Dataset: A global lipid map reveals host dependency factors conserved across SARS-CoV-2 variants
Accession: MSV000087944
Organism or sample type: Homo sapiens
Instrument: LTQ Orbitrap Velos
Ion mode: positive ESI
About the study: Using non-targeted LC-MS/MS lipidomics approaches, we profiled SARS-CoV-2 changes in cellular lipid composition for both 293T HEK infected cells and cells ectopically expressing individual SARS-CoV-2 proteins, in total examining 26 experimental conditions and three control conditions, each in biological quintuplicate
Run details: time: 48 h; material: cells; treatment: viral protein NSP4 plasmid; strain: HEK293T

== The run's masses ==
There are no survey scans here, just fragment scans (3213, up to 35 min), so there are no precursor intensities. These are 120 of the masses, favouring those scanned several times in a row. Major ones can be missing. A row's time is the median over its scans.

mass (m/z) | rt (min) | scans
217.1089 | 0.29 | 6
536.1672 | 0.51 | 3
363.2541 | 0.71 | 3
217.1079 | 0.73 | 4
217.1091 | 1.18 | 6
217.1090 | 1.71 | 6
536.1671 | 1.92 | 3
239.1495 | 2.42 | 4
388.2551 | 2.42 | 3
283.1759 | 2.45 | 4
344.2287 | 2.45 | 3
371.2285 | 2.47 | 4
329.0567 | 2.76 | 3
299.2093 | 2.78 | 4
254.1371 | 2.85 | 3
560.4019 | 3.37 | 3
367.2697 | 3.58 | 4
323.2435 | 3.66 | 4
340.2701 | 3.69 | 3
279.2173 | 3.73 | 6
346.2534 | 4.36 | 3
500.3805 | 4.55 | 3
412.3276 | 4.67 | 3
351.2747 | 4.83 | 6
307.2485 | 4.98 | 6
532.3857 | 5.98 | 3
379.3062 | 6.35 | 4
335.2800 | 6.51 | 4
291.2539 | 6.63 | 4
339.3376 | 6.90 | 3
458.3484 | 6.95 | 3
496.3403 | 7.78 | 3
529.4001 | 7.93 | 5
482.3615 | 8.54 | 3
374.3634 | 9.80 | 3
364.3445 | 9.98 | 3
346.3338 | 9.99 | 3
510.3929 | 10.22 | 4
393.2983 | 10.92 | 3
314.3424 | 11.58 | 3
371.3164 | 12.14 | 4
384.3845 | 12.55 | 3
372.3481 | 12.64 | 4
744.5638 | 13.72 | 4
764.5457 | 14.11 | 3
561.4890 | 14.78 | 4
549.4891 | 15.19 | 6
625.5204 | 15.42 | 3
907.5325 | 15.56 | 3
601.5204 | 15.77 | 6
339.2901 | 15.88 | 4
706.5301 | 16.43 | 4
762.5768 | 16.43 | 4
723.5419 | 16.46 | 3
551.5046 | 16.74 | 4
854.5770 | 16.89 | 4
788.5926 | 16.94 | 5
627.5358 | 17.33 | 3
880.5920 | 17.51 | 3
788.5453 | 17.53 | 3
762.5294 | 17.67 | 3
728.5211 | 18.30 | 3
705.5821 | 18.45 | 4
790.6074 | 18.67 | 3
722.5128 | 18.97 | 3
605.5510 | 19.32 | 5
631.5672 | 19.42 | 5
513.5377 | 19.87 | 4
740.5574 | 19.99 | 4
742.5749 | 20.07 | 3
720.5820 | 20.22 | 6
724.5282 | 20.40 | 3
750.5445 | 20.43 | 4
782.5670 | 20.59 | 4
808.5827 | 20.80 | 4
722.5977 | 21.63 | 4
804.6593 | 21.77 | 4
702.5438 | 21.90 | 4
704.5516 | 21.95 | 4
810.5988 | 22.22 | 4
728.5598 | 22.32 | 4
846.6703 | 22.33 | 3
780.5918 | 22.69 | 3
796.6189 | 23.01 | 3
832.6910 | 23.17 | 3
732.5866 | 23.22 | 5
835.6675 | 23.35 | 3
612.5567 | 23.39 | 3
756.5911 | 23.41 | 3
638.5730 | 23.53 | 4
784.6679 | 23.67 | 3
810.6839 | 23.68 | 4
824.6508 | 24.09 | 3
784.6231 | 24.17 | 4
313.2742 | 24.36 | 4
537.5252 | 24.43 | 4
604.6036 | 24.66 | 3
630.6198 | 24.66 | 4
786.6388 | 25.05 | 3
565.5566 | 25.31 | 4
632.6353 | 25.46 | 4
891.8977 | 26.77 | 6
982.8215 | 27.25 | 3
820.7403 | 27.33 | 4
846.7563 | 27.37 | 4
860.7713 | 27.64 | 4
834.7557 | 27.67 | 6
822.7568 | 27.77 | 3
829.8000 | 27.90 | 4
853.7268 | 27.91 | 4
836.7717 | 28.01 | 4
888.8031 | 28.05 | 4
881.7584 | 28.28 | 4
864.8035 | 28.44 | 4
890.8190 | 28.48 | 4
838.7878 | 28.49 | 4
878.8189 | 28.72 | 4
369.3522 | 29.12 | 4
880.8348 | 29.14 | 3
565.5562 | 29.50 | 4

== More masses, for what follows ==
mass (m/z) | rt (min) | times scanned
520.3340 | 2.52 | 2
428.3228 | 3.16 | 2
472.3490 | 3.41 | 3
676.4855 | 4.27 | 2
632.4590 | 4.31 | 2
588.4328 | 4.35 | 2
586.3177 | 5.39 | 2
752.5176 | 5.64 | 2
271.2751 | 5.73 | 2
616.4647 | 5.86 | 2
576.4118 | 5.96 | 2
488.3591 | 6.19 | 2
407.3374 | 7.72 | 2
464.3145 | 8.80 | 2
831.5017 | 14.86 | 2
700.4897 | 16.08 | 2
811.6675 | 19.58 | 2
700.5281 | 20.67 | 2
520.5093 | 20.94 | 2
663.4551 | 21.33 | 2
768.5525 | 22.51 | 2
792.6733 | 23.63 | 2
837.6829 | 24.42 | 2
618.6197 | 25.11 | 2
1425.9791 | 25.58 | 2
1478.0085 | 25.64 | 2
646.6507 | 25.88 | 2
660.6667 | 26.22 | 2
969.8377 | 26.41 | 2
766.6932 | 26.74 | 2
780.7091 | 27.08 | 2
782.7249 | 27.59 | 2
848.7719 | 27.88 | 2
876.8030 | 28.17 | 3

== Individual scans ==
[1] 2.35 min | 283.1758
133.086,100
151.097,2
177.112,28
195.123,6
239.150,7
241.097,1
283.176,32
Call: Best structure, with high confidence: Hexaethylene glycol, OCCOCCOCCOCCOCCOCCO (C12H26O7, [M+H]+).
Ranked candidates for C12H26O7 [M+H]+: Hexaethylene glycol, OCCOCCOCCOCCOCCOCCO: 0.96; something else: 0.04
Peaks: 133.086 = C6H13O3+ (loss of C6H14O4); 177.112 = C8H17O4+ (loss of C4H10O3); 195.123 = C8H19O5+ (loss of C4H8O2); 239.150 = C10H23O6+ (loss of C2H4O); 283.176 = precursor

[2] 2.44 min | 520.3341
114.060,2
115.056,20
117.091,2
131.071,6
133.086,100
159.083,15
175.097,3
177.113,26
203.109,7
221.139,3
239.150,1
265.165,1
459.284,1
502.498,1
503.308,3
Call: [M+NH4]+ of C22H46O12, probably undecaethylene glycol, OCCOCCOCCOCCOCCOCCOCCOCCOCCOCCOCCO. Class: Organooxygen compounds.
Ranked candidates for C22H46O12 [M+NH4]+: undecaethylene glycol, OCCOCCOCCOCCOCCOCCOCCOCCOCCOCCOCCO: 0.80; something else: 0.20
Peaks: 131.071 = C6H11O3+; 133.086 = C6H13O3+; 177.113 = C8H17O4+

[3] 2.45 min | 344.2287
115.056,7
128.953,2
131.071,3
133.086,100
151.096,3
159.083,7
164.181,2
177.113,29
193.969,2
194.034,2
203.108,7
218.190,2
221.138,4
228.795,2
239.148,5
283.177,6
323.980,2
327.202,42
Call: Best structure, with high confidence: heptaethylene glycol, OCCOCCOCCOCCOCCOCCOCCO (C14H30O8, [M+NH4]+). Class: Organooxygen compounds.
Ranked candidates for C14H30O8 [M+NH4]+: heptaethylene glycol, OCCOCCOCCOCCOCCOCCOCCO: 0.98; something else: 0.02
Peaks: 133.086 = C6H13O3+; 177.113 = C8H17O4+; 283.177 = C12H27O7+ (loss of C2H7NO); 327.202 = C14H31O8+ (loss of NH3)

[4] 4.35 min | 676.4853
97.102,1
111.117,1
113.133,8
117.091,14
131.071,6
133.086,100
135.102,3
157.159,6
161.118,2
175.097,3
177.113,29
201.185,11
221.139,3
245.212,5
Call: [M+NH4]+ of C32H66O13; best candidate, uncertain: CCCCCCCCOCCOCCOCCOCCOCCOCCOCCOCCOCCOCCOCCOCCO. Class: Organooxygen compounds.
Ranked candidates for C32H66O13 [M+NH4]+: CCCCCCCCOCCOCCOCCOCCOCCOCCOCCOCCOCCOCCOCCOCCO: 0.63; something else: 0.37
Peaks: 113.133 = C8H17+; 117.091 = C6H13O2+; 131.071 = C6H11O3+; 133.086 = C6H13O3+; 157.159 = C10H21O+; 177.113 = C8H17O4+; 201.185 = C12H25O2+; 245.212 = C14H29O3+

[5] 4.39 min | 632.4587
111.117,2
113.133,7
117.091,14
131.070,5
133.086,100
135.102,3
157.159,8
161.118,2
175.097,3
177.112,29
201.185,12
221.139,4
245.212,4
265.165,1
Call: [M+NH4]+ of C30H62O12; best candidate, uncertain: CCCCCCCCOCCOCCOCCOCCOCCOCCOCCOCCOCCOCCOCCO.
Ranked candidates for C30H62O12 [M+NH4]+: CCCCCCCCOCCOCCOCCOCCOCCOCCOCCOCCOCCOCCOCCO: 0.66; something else: 0.34
Peaks: 113.133 = C8H17+; 117.091 = C6H13O2+; 131.070 = C6H11O3+; 133.086 = C6H13O3+; 157.159 = C10H21O+; 177.112 = C8H17O4+; 201.185 = C12H25O2+; 221.139 = C10H21O5+; 245.212 = C14H29O3+

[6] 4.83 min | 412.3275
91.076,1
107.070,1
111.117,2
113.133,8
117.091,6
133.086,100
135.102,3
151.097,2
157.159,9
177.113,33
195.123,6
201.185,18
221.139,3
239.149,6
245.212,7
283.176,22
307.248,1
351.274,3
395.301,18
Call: [M+NH4]+ of C20H42O7; best candidate, uncertain: CCCCCCCCOCCOCCOCCOCCOCCOCCO.
Ranked candidates for C20H42O7 [M+NH4]+: CCCCCCCCOCCOCCOCCOCCOCCOCCO: 0.54; something else: 0.46
Peaks: 113.133 = C8H17+; 117.091 = C6H13O2+; 133.086 = C6H13O3+; 157.159 = C10H21O+; 177.113 = C8H17O4+; 195.123 = C8H19O5+; 201.185 = C12H25O2+; 239.149 = C10H23O6+ (loss of C10H23NO); 283.176 = C12H27O7+ (loss of C8H19N); 395.301 = C20H43O7+ (loss of NH3)

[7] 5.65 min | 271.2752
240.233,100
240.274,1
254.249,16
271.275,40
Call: [M+H]+ of C16H34N2O; a weak lead is N-[3-(methylamino)propyl]dodecanamide, CCCCCCCCCCCC(=O)NCCCNC or something close to it.
Peaks: 240.233 = C15H30NO+ (loss of CH5N); 254.249 = C16H32NO+ (loss of NH3); 271.275 = precursor

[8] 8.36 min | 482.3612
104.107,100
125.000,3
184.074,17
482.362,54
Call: Likely the lipid LPC O-16:0 (C24H52NO6P, [M+H]+).
Peaks: 104.107 = C5H14NO+; 184.074 = C5H15NO4P+; 482.362 = precursor

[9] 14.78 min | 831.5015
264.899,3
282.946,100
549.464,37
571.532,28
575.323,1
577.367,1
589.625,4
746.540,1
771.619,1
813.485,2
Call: Likely the lipid PI 32:1 (C41H77O13P, [M+Na]+). This scan alone may not settle the call.
Peaks: 282.946 = C4H5NaO11P+; 571.532 = C35H71O5+

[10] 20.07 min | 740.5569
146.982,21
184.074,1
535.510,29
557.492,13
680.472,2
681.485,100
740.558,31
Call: A weak lead: PC O-32:1, C40H80NO7P, [M+Na]+.
Peaks: 146.982 = C2H5NaO4P+; 535.510 = C35H67O3+; 557.492 = C35H66NaO3+ (loss of C5H14NO4P); 681.485 = C37H71NaO7P+ (loss of C3H9N); 740.558 = precursor

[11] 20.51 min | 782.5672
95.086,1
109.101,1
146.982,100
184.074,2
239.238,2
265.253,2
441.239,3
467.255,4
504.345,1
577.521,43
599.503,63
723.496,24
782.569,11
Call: [M+Na]+ of PC 34:1, C42H82NO8P.
Peaks: 146.982 = C2H5NaO4P+; 577.521 = C37H69O4+; 723.496 = C39H73NaO8P+ (loss of C3H9N); 782.569 = precursor

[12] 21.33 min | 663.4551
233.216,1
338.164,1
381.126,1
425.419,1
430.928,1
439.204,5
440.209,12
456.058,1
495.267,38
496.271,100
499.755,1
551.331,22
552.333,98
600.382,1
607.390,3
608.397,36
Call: [M+H]+ of C42H63O4P, probably Tris(2,4-di-tert-butylphenyl)phosphate, CC(C)(C)c1ccc(OP(=O)(Oc2ccc(C(C)(C)C)cc2C(C)(C)C)Oc2ccc(C(C)(C)C)cc2C(C)(C)C)c(C(C)(C)C)c1.

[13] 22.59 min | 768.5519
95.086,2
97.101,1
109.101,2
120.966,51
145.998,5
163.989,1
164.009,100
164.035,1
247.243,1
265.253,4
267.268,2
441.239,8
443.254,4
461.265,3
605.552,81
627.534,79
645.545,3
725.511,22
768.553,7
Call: [M+Na]+ of PE 36:1, C41H80NO8P.
Peaks: 145.998 = C2H6NNaO3P+; 164.009 = C2H8NNaO4P+; 441.239 = C21H39NaO6P+; 605.552 = C39H73O4+ (loss of C2H7NNaO4P); 627.534 = C39H72NaO4+ (loss of C2H8NO4P); 725.511 = C39H75NaO8P+ (loss of C2H5N); 768.553 = precursor

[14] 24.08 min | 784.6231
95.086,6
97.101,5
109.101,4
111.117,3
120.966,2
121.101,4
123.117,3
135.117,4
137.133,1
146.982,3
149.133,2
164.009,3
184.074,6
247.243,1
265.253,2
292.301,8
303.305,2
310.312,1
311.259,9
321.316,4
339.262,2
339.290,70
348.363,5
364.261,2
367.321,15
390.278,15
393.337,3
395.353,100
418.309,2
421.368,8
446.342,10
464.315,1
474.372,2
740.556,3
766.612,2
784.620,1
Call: [M+H]+ of PE O-40:3, C45H86NO7P.
Peaks: 95.086 = C7H11+; 97.101 = C7H13+; 109.101 = C8H13+; 184.074 = C5H15NO4P+; 292.301 = C20H38N+; 311.259 = C19H35O3+; 321.316 = C22H41O+; 339.290 = C21H39O3+; 348.363 = C24H46N+; 367.321 = C23H43O3+; 390.278 = C20H41NO4P+; 395.353 = C25H47O3+; 421.368 = C27H49O3+; 446.342 = C24H49NO4P+; 784.620 = precursor

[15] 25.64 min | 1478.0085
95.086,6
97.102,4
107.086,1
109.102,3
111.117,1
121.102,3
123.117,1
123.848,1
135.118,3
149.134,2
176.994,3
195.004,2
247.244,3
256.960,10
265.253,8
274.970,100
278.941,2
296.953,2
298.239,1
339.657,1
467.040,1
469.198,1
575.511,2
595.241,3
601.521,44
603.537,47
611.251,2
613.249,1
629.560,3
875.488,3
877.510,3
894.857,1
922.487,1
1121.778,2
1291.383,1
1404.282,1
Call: A weak lead: CL 72:5, C81H148O17P2, [M+Na]+.
Peaks: 95.086 = C7H11+; 256.960 = C3H8NaO8P2+; 265.253 = C18H33O+; 274.970 = C3H10NaO9P2+

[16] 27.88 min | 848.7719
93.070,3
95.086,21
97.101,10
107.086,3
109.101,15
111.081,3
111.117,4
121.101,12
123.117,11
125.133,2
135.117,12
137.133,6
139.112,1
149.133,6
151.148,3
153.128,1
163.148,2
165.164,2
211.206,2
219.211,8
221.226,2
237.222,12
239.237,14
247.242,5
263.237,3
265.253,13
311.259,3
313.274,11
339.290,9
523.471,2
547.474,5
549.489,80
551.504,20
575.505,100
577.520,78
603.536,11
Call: [M+NH4]+ of TG 50:2, C53H98O6 (rule-based lipid annotation). Sum composition; the individual chains are not resolved.
Peaks: 95.086 = C7H11+; 97.101 = C7H13+; 109.101 = C8H13+; 111.117 = C8H15+; 121.101 = C9H13+; 123.117 = C9H15+; 135.117 = C10H15+; 137.133 = C10H17+; 149.133 = C11H17+; 219.211 = C16H27+; 237.222 = C16H29O+; 239.237 = C16H31O+; 247.242 = C18H31+; 265.253 = C18H33O+; 313.274 = C19H37O3+; 339.290 = C21H39O3+; 547.474 = C35H63O4+; 549.489 = C35H65O4+; 551.504 = C35H67O4+; 575.505 = C37H67O4+; 577.520 = C37H69O4+; 603.536 = C39H71O4+

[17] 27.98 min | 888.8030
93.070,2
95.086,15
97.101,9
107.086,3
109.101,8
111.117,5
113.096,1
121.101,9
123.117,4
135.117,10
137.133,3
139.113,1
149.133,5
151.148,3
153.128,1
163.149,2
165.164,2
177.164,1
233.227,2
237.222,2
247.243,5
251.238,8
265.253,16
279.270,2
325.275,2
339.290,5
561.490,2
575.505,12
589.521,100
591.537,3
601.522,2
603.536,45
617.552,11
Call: [M+NH4]+ of TG 53:3, C56H102O6 (rule-based lipid annotation). Only the total of carbons and double bonds is known.
Peaks: 95.086 = C7H11+; 97.101 = C7H13+; 109.101 = C8H13+; 111.117 = C8H15+; 121.101 = C9H13+; 123.117 = C9H15+; 135.117 = C10H15+; 149.133 = C11H17+; 247.243 = C18H31+; 251.238 = C17H31O+; 265.253 = C18H33O+; 339.290 = C21H39O3+; 575.505 = C37H67O4+; 589.521 = C38H69O4+; 603.536 = C39H71O4+; 617.552 = C40H73O4+

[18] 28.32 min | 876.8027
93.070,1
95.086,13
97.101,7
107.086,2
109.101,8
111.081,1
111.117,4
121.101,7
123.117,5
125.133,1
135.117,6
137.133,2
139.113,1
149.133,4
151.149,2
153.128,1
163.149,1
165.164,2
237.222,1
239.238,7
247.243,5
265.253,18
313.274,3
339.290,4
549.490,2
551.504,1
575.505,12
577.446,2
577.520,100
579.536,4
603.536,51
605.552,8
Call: Level 3: TG 52:2 | C55H102O6 | [M+NH4]+.
Peaks: 95.086 = C7H11+; 97.101 = C7H13+; 109.101 = C8H13+; 121.101 = C9H13+; 123.117 = C9H15+; 135.117 = C10H15+; 239.238 = C16H31O+; 247.243 = C18H31+; 265.253 = C18H33O+; 339.290 = C21H39O3+; 575.505 = C37H67O4+; 577.520 = C37H69O4+; 579.536 = C37H71O4+; 603.536 = C39H71O4+; 605.552 = C39H73O4+

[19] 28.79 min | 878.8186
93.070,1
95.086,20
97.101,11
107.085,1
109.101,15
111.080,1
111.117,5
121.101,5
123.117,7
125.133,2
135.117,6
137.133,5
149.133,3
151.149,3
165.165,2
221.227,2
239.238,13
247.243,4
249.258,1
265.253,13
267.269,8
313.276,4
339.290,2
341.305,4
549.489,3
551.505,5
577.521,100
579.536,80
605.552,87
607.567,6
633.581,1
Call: Level 3: TG 52:1 | C55H104O6 | [M+NH4]+.
Peaks: 95.086 = C7H11+; 97.101 = C7H13+; 109.101 = C8H13+; 111.117 = C8H15+; 121.101 = C9H13+; 123.117 = C9H15+; 135.117 = C10H15+; 137.133 = C10H17+; 239.238 = C16H31O+; 247.243 = C18H31+; 265.253 = C18H33O+; 267.269 = C18H35O+; 313.276 = C19H37O3+; 341.305 = C21H41O3+; 551.505 = C35H67O4+; 577.521 = C37H69O4+; 579.536 = C37H71O4+; 605.552 = C39H73O4+; 607.567 = C39H75O4+

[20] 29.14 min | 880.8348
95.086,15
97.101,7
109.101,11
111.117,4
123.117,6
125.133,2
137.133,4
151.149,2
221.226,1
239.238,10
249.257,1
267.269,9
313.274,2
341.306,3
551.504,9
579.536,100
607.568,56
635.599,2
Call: Level 3: TG 52:0 | C55H106O6 | [M+NH4]+. Sum composition; the individual chains are not resolved.
Peaks: 95.086 = C7H11+; 97.101 = C7H13+; 109.101 = C8H13+; 123.117 = C9H15+; 239.238 = C16H31O+; 267.269 = C18H35O+; 551.504 = C35H67O4+; 579.536 = C37H71O4+; 607.568 = C39H75O4+

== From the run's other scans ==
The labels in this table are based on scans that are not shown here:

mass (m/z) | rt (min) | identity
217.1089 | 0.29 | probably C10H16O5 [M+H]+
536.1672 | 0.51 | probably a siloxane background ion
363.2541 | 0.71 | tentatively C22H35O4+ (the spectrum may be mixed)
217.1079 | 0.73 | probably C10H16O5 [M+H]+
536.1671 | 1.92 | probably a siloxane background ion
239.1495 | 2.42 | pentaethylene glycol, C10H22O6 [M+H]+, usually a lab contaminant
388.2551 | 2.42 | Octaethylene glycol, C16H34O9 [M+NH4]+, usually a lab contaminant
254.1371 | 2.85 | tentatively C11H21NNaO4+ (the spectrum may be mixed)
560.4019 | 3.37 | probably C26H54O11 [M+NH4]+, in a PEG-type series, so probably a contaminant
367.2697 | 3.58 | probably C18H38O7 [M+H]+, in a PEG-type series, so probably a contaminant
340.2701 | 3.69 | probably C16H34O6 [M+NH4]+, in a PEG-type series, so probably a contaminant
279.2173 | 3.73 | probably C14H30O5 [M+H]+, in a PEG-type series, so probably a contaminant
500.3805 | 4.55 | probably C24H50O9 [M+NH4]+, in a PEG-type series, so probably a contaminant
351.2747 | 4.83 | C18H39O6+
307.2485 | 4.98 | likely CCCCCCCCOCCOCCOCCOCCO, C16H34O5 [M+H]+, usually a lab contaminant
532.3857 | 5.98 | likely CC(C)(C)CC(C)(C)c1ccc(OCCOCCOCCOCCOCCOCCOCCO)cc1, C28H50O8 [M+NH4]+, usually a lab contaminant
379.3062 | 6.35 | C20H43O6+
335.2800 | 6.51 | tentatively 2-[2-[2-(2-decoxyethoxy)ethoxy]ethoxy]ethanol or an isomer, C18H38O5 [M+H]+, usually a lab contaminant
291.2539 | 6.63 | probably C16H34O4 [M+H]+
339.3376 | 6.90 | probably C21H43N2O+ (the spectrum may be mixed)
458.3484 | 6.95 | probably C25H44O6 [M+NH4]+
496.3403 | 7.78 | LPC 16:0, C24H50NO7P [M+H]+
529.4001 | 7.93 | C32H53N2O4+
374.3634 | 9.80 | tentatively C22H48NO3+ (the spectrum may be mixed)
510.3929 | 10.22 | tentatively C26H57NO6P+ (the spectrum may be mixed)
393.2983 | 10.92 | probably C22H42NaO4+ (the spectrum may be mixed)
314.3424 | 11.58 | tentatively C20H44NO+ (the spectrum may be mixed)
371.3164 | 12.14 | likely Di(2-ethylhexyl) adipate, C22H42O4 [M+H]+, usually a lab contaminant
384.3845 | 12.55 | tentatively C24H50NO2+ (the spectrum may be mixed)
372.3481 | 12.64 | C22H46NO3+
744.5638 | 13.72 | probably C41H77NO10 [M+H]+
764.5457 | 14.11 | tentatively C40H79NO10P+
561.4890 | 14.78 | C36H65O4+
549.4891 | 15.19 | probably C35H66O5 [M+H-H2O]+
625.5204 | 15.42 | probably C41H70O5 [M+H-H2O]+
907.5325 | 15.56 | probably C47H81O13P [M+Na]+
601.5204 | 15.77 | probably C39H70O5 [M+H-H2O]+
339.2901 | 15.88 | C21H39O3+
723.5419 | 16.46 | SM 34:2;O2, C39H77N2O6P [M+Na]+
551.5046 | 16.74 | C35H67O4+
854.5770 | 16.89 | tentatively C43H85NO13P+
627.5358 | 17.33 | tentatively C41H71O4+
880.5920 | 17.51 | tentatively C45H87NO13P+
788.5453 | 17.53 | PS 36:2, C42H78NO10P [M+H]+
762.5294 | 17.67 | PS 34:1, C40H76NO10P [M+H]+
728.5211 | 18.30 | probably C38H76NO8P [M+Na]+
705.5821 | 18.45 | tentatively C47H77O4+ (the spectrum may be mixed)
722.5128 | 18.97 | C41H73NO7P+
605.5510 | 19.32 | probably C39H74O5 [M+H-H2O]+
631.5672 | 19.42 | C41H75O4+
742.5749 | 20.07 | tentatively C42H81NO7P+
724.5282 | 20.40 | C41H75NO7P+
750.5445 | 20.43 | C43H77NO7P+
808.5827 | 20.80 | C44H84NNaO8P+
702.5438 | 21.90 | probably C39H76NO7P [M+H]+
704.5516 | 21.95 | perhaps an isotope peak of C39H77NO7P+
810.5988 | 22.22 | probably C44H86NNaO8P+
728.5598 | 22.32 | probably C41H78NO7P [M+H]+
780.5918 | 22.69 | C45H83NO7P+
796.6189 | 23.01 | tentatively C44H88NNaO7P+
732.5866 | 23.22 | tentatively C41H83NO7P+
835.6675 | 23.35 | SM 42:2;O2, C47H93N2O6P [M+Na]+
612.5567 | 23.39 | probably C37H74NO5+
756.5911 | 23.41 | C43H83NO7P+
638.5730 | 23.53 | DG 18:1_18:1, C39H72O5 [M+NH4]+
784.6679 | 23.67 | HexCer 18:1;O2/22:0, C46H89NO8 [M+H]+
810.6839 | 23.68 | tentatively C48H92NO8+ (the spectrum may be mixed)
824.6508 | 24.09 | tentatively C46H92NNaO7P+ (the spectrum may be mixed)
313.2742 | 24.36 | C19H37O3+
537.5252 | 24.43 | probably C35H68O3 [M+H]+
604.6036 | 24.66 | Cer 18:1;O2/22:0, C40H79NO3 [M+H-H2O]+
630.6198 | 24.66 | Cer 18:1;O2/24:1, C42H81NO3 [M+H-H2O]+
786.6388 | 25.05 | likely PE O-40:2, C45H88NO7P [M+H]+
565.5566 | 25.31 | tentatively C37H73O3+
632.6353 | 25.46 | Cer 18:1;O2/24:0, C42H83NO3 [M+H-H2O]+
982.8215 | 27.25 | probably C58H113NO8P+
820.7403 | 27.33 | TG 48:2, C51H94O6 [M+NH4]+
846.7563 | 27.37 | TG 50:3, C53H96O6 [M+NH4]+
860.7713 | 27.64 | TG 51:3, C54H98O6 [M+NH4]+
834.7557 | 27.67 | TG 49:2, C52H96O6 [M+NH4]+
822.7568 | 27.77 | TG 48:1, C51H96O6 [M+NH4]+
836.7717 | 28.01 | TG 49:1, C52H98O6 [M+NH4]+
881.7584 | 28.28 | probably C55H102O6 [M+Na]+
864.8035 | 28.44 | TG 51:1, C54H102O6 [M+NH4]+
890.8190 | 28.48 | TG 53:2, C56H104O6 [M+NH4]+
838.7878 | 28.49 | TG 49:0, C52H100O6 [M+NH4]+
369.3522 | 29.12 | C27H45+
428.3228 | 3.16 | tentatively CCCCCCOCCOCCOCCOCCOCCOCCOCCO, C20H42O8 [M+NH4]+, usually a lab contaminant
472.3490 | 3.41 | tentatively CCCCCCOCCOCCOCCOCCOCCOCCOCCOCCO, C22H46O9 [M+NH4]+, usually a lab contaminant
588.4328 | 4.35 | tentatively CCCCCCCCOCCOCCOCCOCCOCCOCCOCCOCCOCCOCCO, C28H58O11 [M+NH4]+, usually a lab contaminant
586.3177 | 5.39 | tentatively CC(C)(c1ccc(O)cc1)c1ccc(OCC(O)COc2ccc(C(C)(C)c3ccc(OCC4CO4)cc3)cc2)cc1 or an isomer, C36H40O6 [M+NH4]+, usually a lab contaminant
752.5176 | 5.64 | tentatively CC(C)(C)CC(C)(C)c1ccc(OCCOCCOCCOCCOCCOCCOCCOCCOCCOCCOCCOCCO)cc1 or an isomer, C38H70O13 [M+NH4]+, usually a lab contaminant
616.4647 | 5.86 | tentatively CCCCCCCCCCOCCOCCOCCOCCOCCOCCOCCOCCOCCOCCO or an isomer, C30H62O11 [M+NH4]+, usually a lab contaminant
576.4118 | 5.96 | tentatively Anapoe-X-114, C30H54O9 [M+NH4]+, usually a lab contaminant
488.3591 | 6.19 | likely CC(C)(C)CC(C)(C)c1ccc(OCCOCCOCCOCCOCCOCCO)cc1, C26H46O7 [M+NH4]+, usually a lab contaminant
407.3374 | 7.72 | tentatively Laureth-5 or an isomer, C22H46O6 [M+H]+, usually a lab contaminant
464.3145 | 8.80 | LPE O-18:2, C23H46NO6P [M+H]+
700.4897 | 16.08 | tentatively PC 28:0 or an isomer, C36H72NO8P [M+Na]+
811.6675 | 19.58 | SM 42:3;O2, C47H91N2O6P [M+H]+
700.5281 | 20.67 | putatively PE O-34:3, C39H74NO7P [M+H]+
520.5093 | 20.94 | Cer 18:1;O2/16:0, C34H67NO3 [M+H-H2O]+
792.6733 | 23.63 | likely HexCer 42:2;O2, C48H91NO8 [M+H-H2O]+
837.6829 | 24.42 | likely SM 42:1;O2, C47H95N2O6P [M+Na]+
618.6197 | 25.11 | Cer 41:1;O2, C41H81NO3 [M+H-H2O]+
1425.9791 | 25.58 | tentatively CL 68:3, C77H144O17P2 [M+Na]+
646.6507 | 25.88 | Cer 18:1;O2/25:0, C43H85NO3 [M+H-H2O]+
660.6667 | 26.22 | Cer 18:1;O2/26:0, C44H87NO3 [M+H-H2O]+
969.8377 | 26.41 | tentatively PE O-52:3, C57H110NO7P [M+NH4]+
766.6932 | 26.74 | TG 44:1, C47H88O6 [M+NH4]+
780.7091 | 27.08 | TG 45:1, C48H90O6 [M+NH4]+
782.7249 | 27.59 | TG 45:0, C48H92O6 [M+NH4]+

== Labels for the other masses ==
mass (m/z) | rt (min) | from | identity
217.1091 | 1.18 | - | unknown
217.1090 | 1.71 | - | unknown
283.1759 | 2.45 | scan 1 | Hexaethylene glycol, C12H26O7 [M+H]+, usually a lab contaminant
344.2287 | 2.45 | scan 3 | heptaethylene glycol, C14H30O8 [M+NH4]+, usually a lab contaminant
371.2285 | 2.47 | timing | probably [M+H]+ of the molecule that gives 388.2551 (Octaethylene glycol), usually a lab contaminant
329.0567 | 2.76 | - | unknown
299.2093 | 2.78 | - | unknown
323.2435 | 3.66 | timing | probably [M+H]+ of the molecule that gives 340.2701 (C16H34O6), in a PEG-type series, so probably a contaminant
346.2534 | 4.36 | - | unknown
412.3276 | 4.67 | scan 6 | tentatively CCCCCCCCOCCOCCOCCOCCOCCOCCO, C20H42O7 [M+NH4]+, usually a lab contaminant
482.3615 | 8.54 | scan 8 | likely LPC O-16:0, C24H52NO6P [M+H]+
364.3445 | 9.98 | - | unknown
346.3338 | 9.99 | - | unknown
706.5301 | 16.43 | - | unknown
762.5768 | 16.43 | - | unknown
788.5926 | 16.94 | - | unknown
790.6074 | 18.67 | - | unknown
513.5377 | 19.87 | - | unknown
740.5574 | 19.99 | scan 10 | tentatively PC O-32:1, C40H80NO7P [M+Na]+
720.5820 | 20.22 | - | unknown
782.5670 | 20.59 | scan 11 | PC 34:1, C42H82NO8P [M+Na]+
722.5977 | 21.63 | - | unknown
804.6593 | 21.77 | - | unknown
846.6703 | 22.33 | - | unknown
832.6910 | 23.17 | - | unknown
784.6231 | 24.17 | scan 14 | PE O-40:3, C45H86NO7P [M+H]+
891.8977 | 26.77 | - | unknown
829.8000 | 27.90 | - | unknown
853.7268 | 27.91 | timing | probably [M+Na]+ of the molecule that gives 848.7719 (TG 50:2)
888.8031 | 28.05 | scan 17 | TG 53:3, C56H102O6 [M+NH4]+
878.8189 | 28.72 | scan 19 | TG 52:1, C55H104O6 [M+NH4]+
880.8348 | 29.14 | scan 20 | TG 52:0, C55H106O6 [M+NH4]+
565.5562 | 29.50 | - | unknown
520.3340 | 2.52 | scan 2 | likely undecaethylene glycol, C22H46O12 [M+NH4]+, usually a lab contaminant
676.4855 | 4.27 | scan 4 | tentatively CCCCCCCCOCCOCCOCCOCCOCCOCCOCCOCCOCCOCCOCCOCCO, C32H66O13 [M+NH4]+, usually a lab contaminant
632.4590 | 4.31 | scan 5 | tentatively CCCCCCCCOCCOCCOCCOCCOCCOCCOCCOCCOCCOCCOCCO, C30H62O12 [M+NH4]+, usually a lab contaminant
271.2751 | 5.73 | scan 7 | tentatively N-[3-(methylamino)propyl]dodecanamide or an isomer, C16H34N2O [M+H]+, usually a lab contaminant
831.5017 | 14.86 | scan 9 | likely PI 32:1, C41H77O13P [M+Na]+
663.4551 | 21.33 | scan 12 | likely Tris(2,4-di-tert-butylphenyl)phosphate, C42H63O4P [M+H]+, usually a lab contaminant
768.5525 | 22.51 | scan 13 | PE 36:1, C41H80NO8P [M+Na]+
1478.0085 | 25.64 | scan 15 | tentatively CL 72:5, C81H148O17P2 [M+Na]+
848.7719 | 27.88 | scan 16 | TG 50:2, C53H98O6 [M+NH4]+
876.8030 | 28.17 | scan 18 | TG 52:2, C55H102O6 [M+NH4]+

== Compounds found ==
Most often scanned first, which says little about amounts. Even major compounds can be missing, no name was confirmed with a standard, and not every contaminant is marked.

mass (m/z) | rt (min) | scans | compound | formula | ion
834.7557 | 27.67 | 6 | TG 49:2 | C52H96O6 | [M+NH4]+
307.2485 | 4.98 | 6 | likely CCCCCCCCOCCOCCOCCOCCO, usually a lab contaminant | C16H34O5 | [M+H]+
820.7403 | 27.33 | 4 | TG 48:2 | C51H94O6 | [M+NH4]+
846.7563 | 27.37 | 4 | TG 50:3 | C53H96O6 | [M+NH4]+
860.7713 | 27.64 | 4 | TG 51:3 | C54H98O6 | [M+NH4]+
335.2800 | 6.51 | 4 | tentatively 2-[2-[2-(2-decoxyethoxy)ethoxy]ethoxy]ethanol or an isomer, usually a lab contaminant | C18H38O5 | [M+H]+
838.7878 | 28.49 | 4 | TG 49:0 | C52H100O6 | [M+NH4]+
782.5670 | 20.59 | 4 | PC 34:1 | C42H82NO8P | [M+Na]+
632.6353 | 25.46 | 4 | Cer 18:1;O2/24:0 | C42H83NO3 | [M+H-H2O]+
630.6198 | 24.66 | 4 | Cer 18:1;O2/24:1 | C42H81NO3 | [M+H-H2O]+
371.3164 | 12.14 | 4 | likely Di(2-ethylhexyl) adipate, usually a lab contaminant | C22H42O4 | [M+H]+
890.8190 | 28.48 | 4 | TG 53:2 | C56H104O6 | [M+NH4]+
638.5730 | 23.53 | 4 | DG 18:1_18:1 | C39H72O5 | [M+NH4]+
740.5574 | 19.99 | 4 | tentatively PC O-32:1 | C40H80NO7P | [M+Na]+
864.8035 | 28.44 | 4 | TG 51:1 | C54H102O6 | [M+NH4]+
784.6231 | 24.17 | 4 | PE O-40:3 | C45H86NO7P | [M+H]+
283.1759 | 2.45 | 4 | Hexaethylene glycol, usually a lab contaminant | C12H26O7 | [M+H]+
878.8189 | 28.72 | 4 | TG 52:1 | C55H104O6 | [M+NH4]+
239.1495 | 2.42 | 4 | pentaethylene glycol, usually a lab contaminant | C10H22O6 | [M+H]+
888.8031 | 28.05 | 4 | TG 53:3 | C56H102O6 | [M+NH4]+
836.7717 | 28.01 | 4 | TG 49:1 | C52H98O6 | [M+NH4]+
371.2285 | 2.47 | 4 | Octaethylene glycol, usually a lab contaminant | C16H34O9 | probably [M+H]+
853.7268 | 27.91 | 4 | TG 50:2 | C53H98O6 | probably [M+Na]+
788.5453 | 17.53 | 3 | PS 36:2 | C42H78NO10P | [M+H]+
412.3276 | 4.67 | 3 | tentatively CCCCCCCCOCCOCCOCCOCCOCCOCCO, usually a lab contaminant | C20H42O7 | [M+NH4]+
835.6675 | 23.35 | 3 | SM 42:2;O2 | C47H93N2O6P | [M+Na]+
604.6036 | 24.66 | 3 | Cer 18:1;O2/22:0 | C40H79NO3 | [M+H-H2O]+
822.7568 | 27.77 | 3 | TG 48:1 | C51H96O6 | [M+NH4]+
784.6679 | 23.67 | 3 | HexCer 18:1;O2/22:0 | C46H89NO8 | [M+H]+
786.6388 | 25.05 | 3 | likely PE O-40:2 | C45H88NO7P | [M+H]+
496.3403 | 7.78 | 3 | LPC 16:0 | C24H50NO7P | [M+H]+
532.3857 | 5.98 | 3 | likely CC(C)(C)CC(C)(C)c1ccc(OCCOCCOCCOCCOCCOCCOCCO)cc1, usually a lab contaminant | C28H50O8 | [M+NH4]+
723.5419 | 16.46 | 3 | SM 34:2;O2 | C39H77N2O6P | [M+Na]+
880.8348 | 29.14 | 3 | TG 52:0 | C55H106O6 | [M+NH4]+
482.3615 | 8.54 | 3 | likely LPC O-16:0 | C24H52NO6P | [M+H]+
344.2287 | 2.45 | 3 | heptaethylene glycol, usually a lab contaminant | C14H30O8 | [M+NH4]+
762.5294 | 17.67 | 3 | PS 34:1 | C40H76NO10P | [M+H]+
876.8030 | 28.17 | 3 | TG 52:2 | C55H102O6 | [M+NH4]+
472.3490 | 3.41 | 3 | tentatively CCCCCCOCCOCCOCCOCCOCCOCCOCCOCCO, usually a lab contaminant | C22H46O9 | [M+NH4]+
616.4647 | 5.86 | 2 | tentatively CCCCCCCCCCOCCOCCOCCOCCOCCOCCOCCOCCOCCOCCO or an isomer, usually a lab contaminant | C30H62O11 | [M+NH4]+
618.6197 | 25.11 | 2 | Cer 41:1;O2 | C41H81NO3 | [M+H-H2O]+
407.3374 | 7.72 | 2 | tentatively Laureth-5 or an isomer, usually a lab contaminant | C22H46O6 | [M+H]+
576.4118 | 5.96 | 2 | tentatively Anapoe-X-114, usually a lab contaminant | C30H54O9 | [M+NH4]+
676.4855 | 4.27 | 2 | tentatively CCCCCCCCOCCOCCOCCOCCOCCOCCOCCOCCOCCOCCOCCOCCO, usually a lab contaminant | C32H66O13 | [M+NH4]+
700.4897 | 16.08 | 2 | tentatively PC 28:0 or an isomer | C36H72NO8P | [M+Na]+
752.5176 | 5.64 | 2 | tentatively CC(C)(C)CC(C)(C)c1ccc(OCCOCCOCCOCCOCCOCCOCCOCCOCCOCCOCCOCCO)cc1 or an isomer, usually a lab contaminant | C38H70O13 | [M+NH4]+
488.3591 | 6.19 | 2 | likely CC(C)(C)CC(C)(C)c1ccc(OCCOCCOCCOCCOCCOCCO)cc1, usually a lab contaminant | C26H46O7 | [M+NH4]+
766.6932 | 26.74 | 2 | TG 44:1 | C47H88O6 | [M+NH4]+
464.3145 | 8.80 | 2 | LPE O-18:2 | C23H46NO6P | [M+H]+
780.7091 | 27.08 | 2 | TG 45:1 | C48H90O6 | [M+NH4]+
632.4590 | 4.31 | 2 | tentatively CCCCCCCCOCCOCCOCCOCCOCCOCCOCCOCCOCCOCCOCCO, usually a lab contaminant | C30H62O12 | [M+NH4]+
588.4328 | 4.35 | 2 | tentatively CCCCCCCCOCCOCCOCCOCCOCCOCCOCCOCCOCCOCCO, usually a lab contaminant | C28H58O11 | [M+NH4]+
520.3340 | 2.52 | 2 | likely undecaethylene glycol, usually a lab contaminant | C22H46O12 | [M+NH4]+
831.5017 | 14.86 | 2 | likely PI 32:1 | C41H77O13P | [M+Na]+
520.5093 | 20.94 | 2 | Cer 18:1;O2/16:0 | C34H67NO3 | [M+H-H2O]+
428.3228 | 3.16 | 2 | tentatively CCCCCCOCCOCCOCCOCCOCCOCCOCCO, usually a lab contaminant | C20H42O8 | [M+NH4]+
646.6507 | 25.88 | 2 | Cer 18:1;O2/25:0 | C43H85NO3 | [M+H-H2O]+
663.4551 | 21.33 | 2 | likely Tris(2,4-di-tert-butylphenyl)phosphate, usually a lab contaminant | C42H63O4P | [M+H]+
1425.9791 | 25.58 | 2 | tentatively CL 68:3 | C77H144O17P2 | [M+Na]+
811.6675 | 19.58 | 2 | SM 42:3;O2 | C47H91N2O6P | [M+H]+
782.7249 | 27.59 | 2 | TG 45:0 | C48H92O6 | [M+NH4]+
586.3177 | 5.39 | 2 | tentatively CC(C)(c1ccc(O)cc1)c1ccc(OCC(O)COc2ccc(C(C)(C)c3ccc(OCC4CO4)cc3)cc2)cc1 or an isomer, usually a lab contaminant | C36H40O6 | [M+NH4]+
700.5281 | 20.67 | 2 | putatively PE O-34:3 | C39H74NO7P | [M+H]+
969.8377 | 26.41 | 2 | tentatively PE O-52:3 | C57H110NO7P | [M+NH4]+
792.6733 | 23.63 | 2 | likely HexCer 42:2;O2 | C48H91NO8 | [M+H-H2O]+
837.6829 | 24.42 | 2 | likely SM 42:1;O2 | C47H95N2O6P | [M+Na]+
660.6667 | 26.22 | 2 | Cer 18:1;O2/26:0 | C44H87NO3 | [M+H-H2O]+
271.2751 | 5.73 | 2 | tentatively N-[3-(methylamino)propyl]dodecanamide or an isomer, usually a lab contaminant | C16H34N2O | [M+H]+
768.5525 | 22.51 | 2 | PE 36:1 | C41H80NO8P | [M+Na]+
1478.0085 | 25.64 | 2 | tentatively CL 72:5 | C81H148O17P2 | [M+Na]+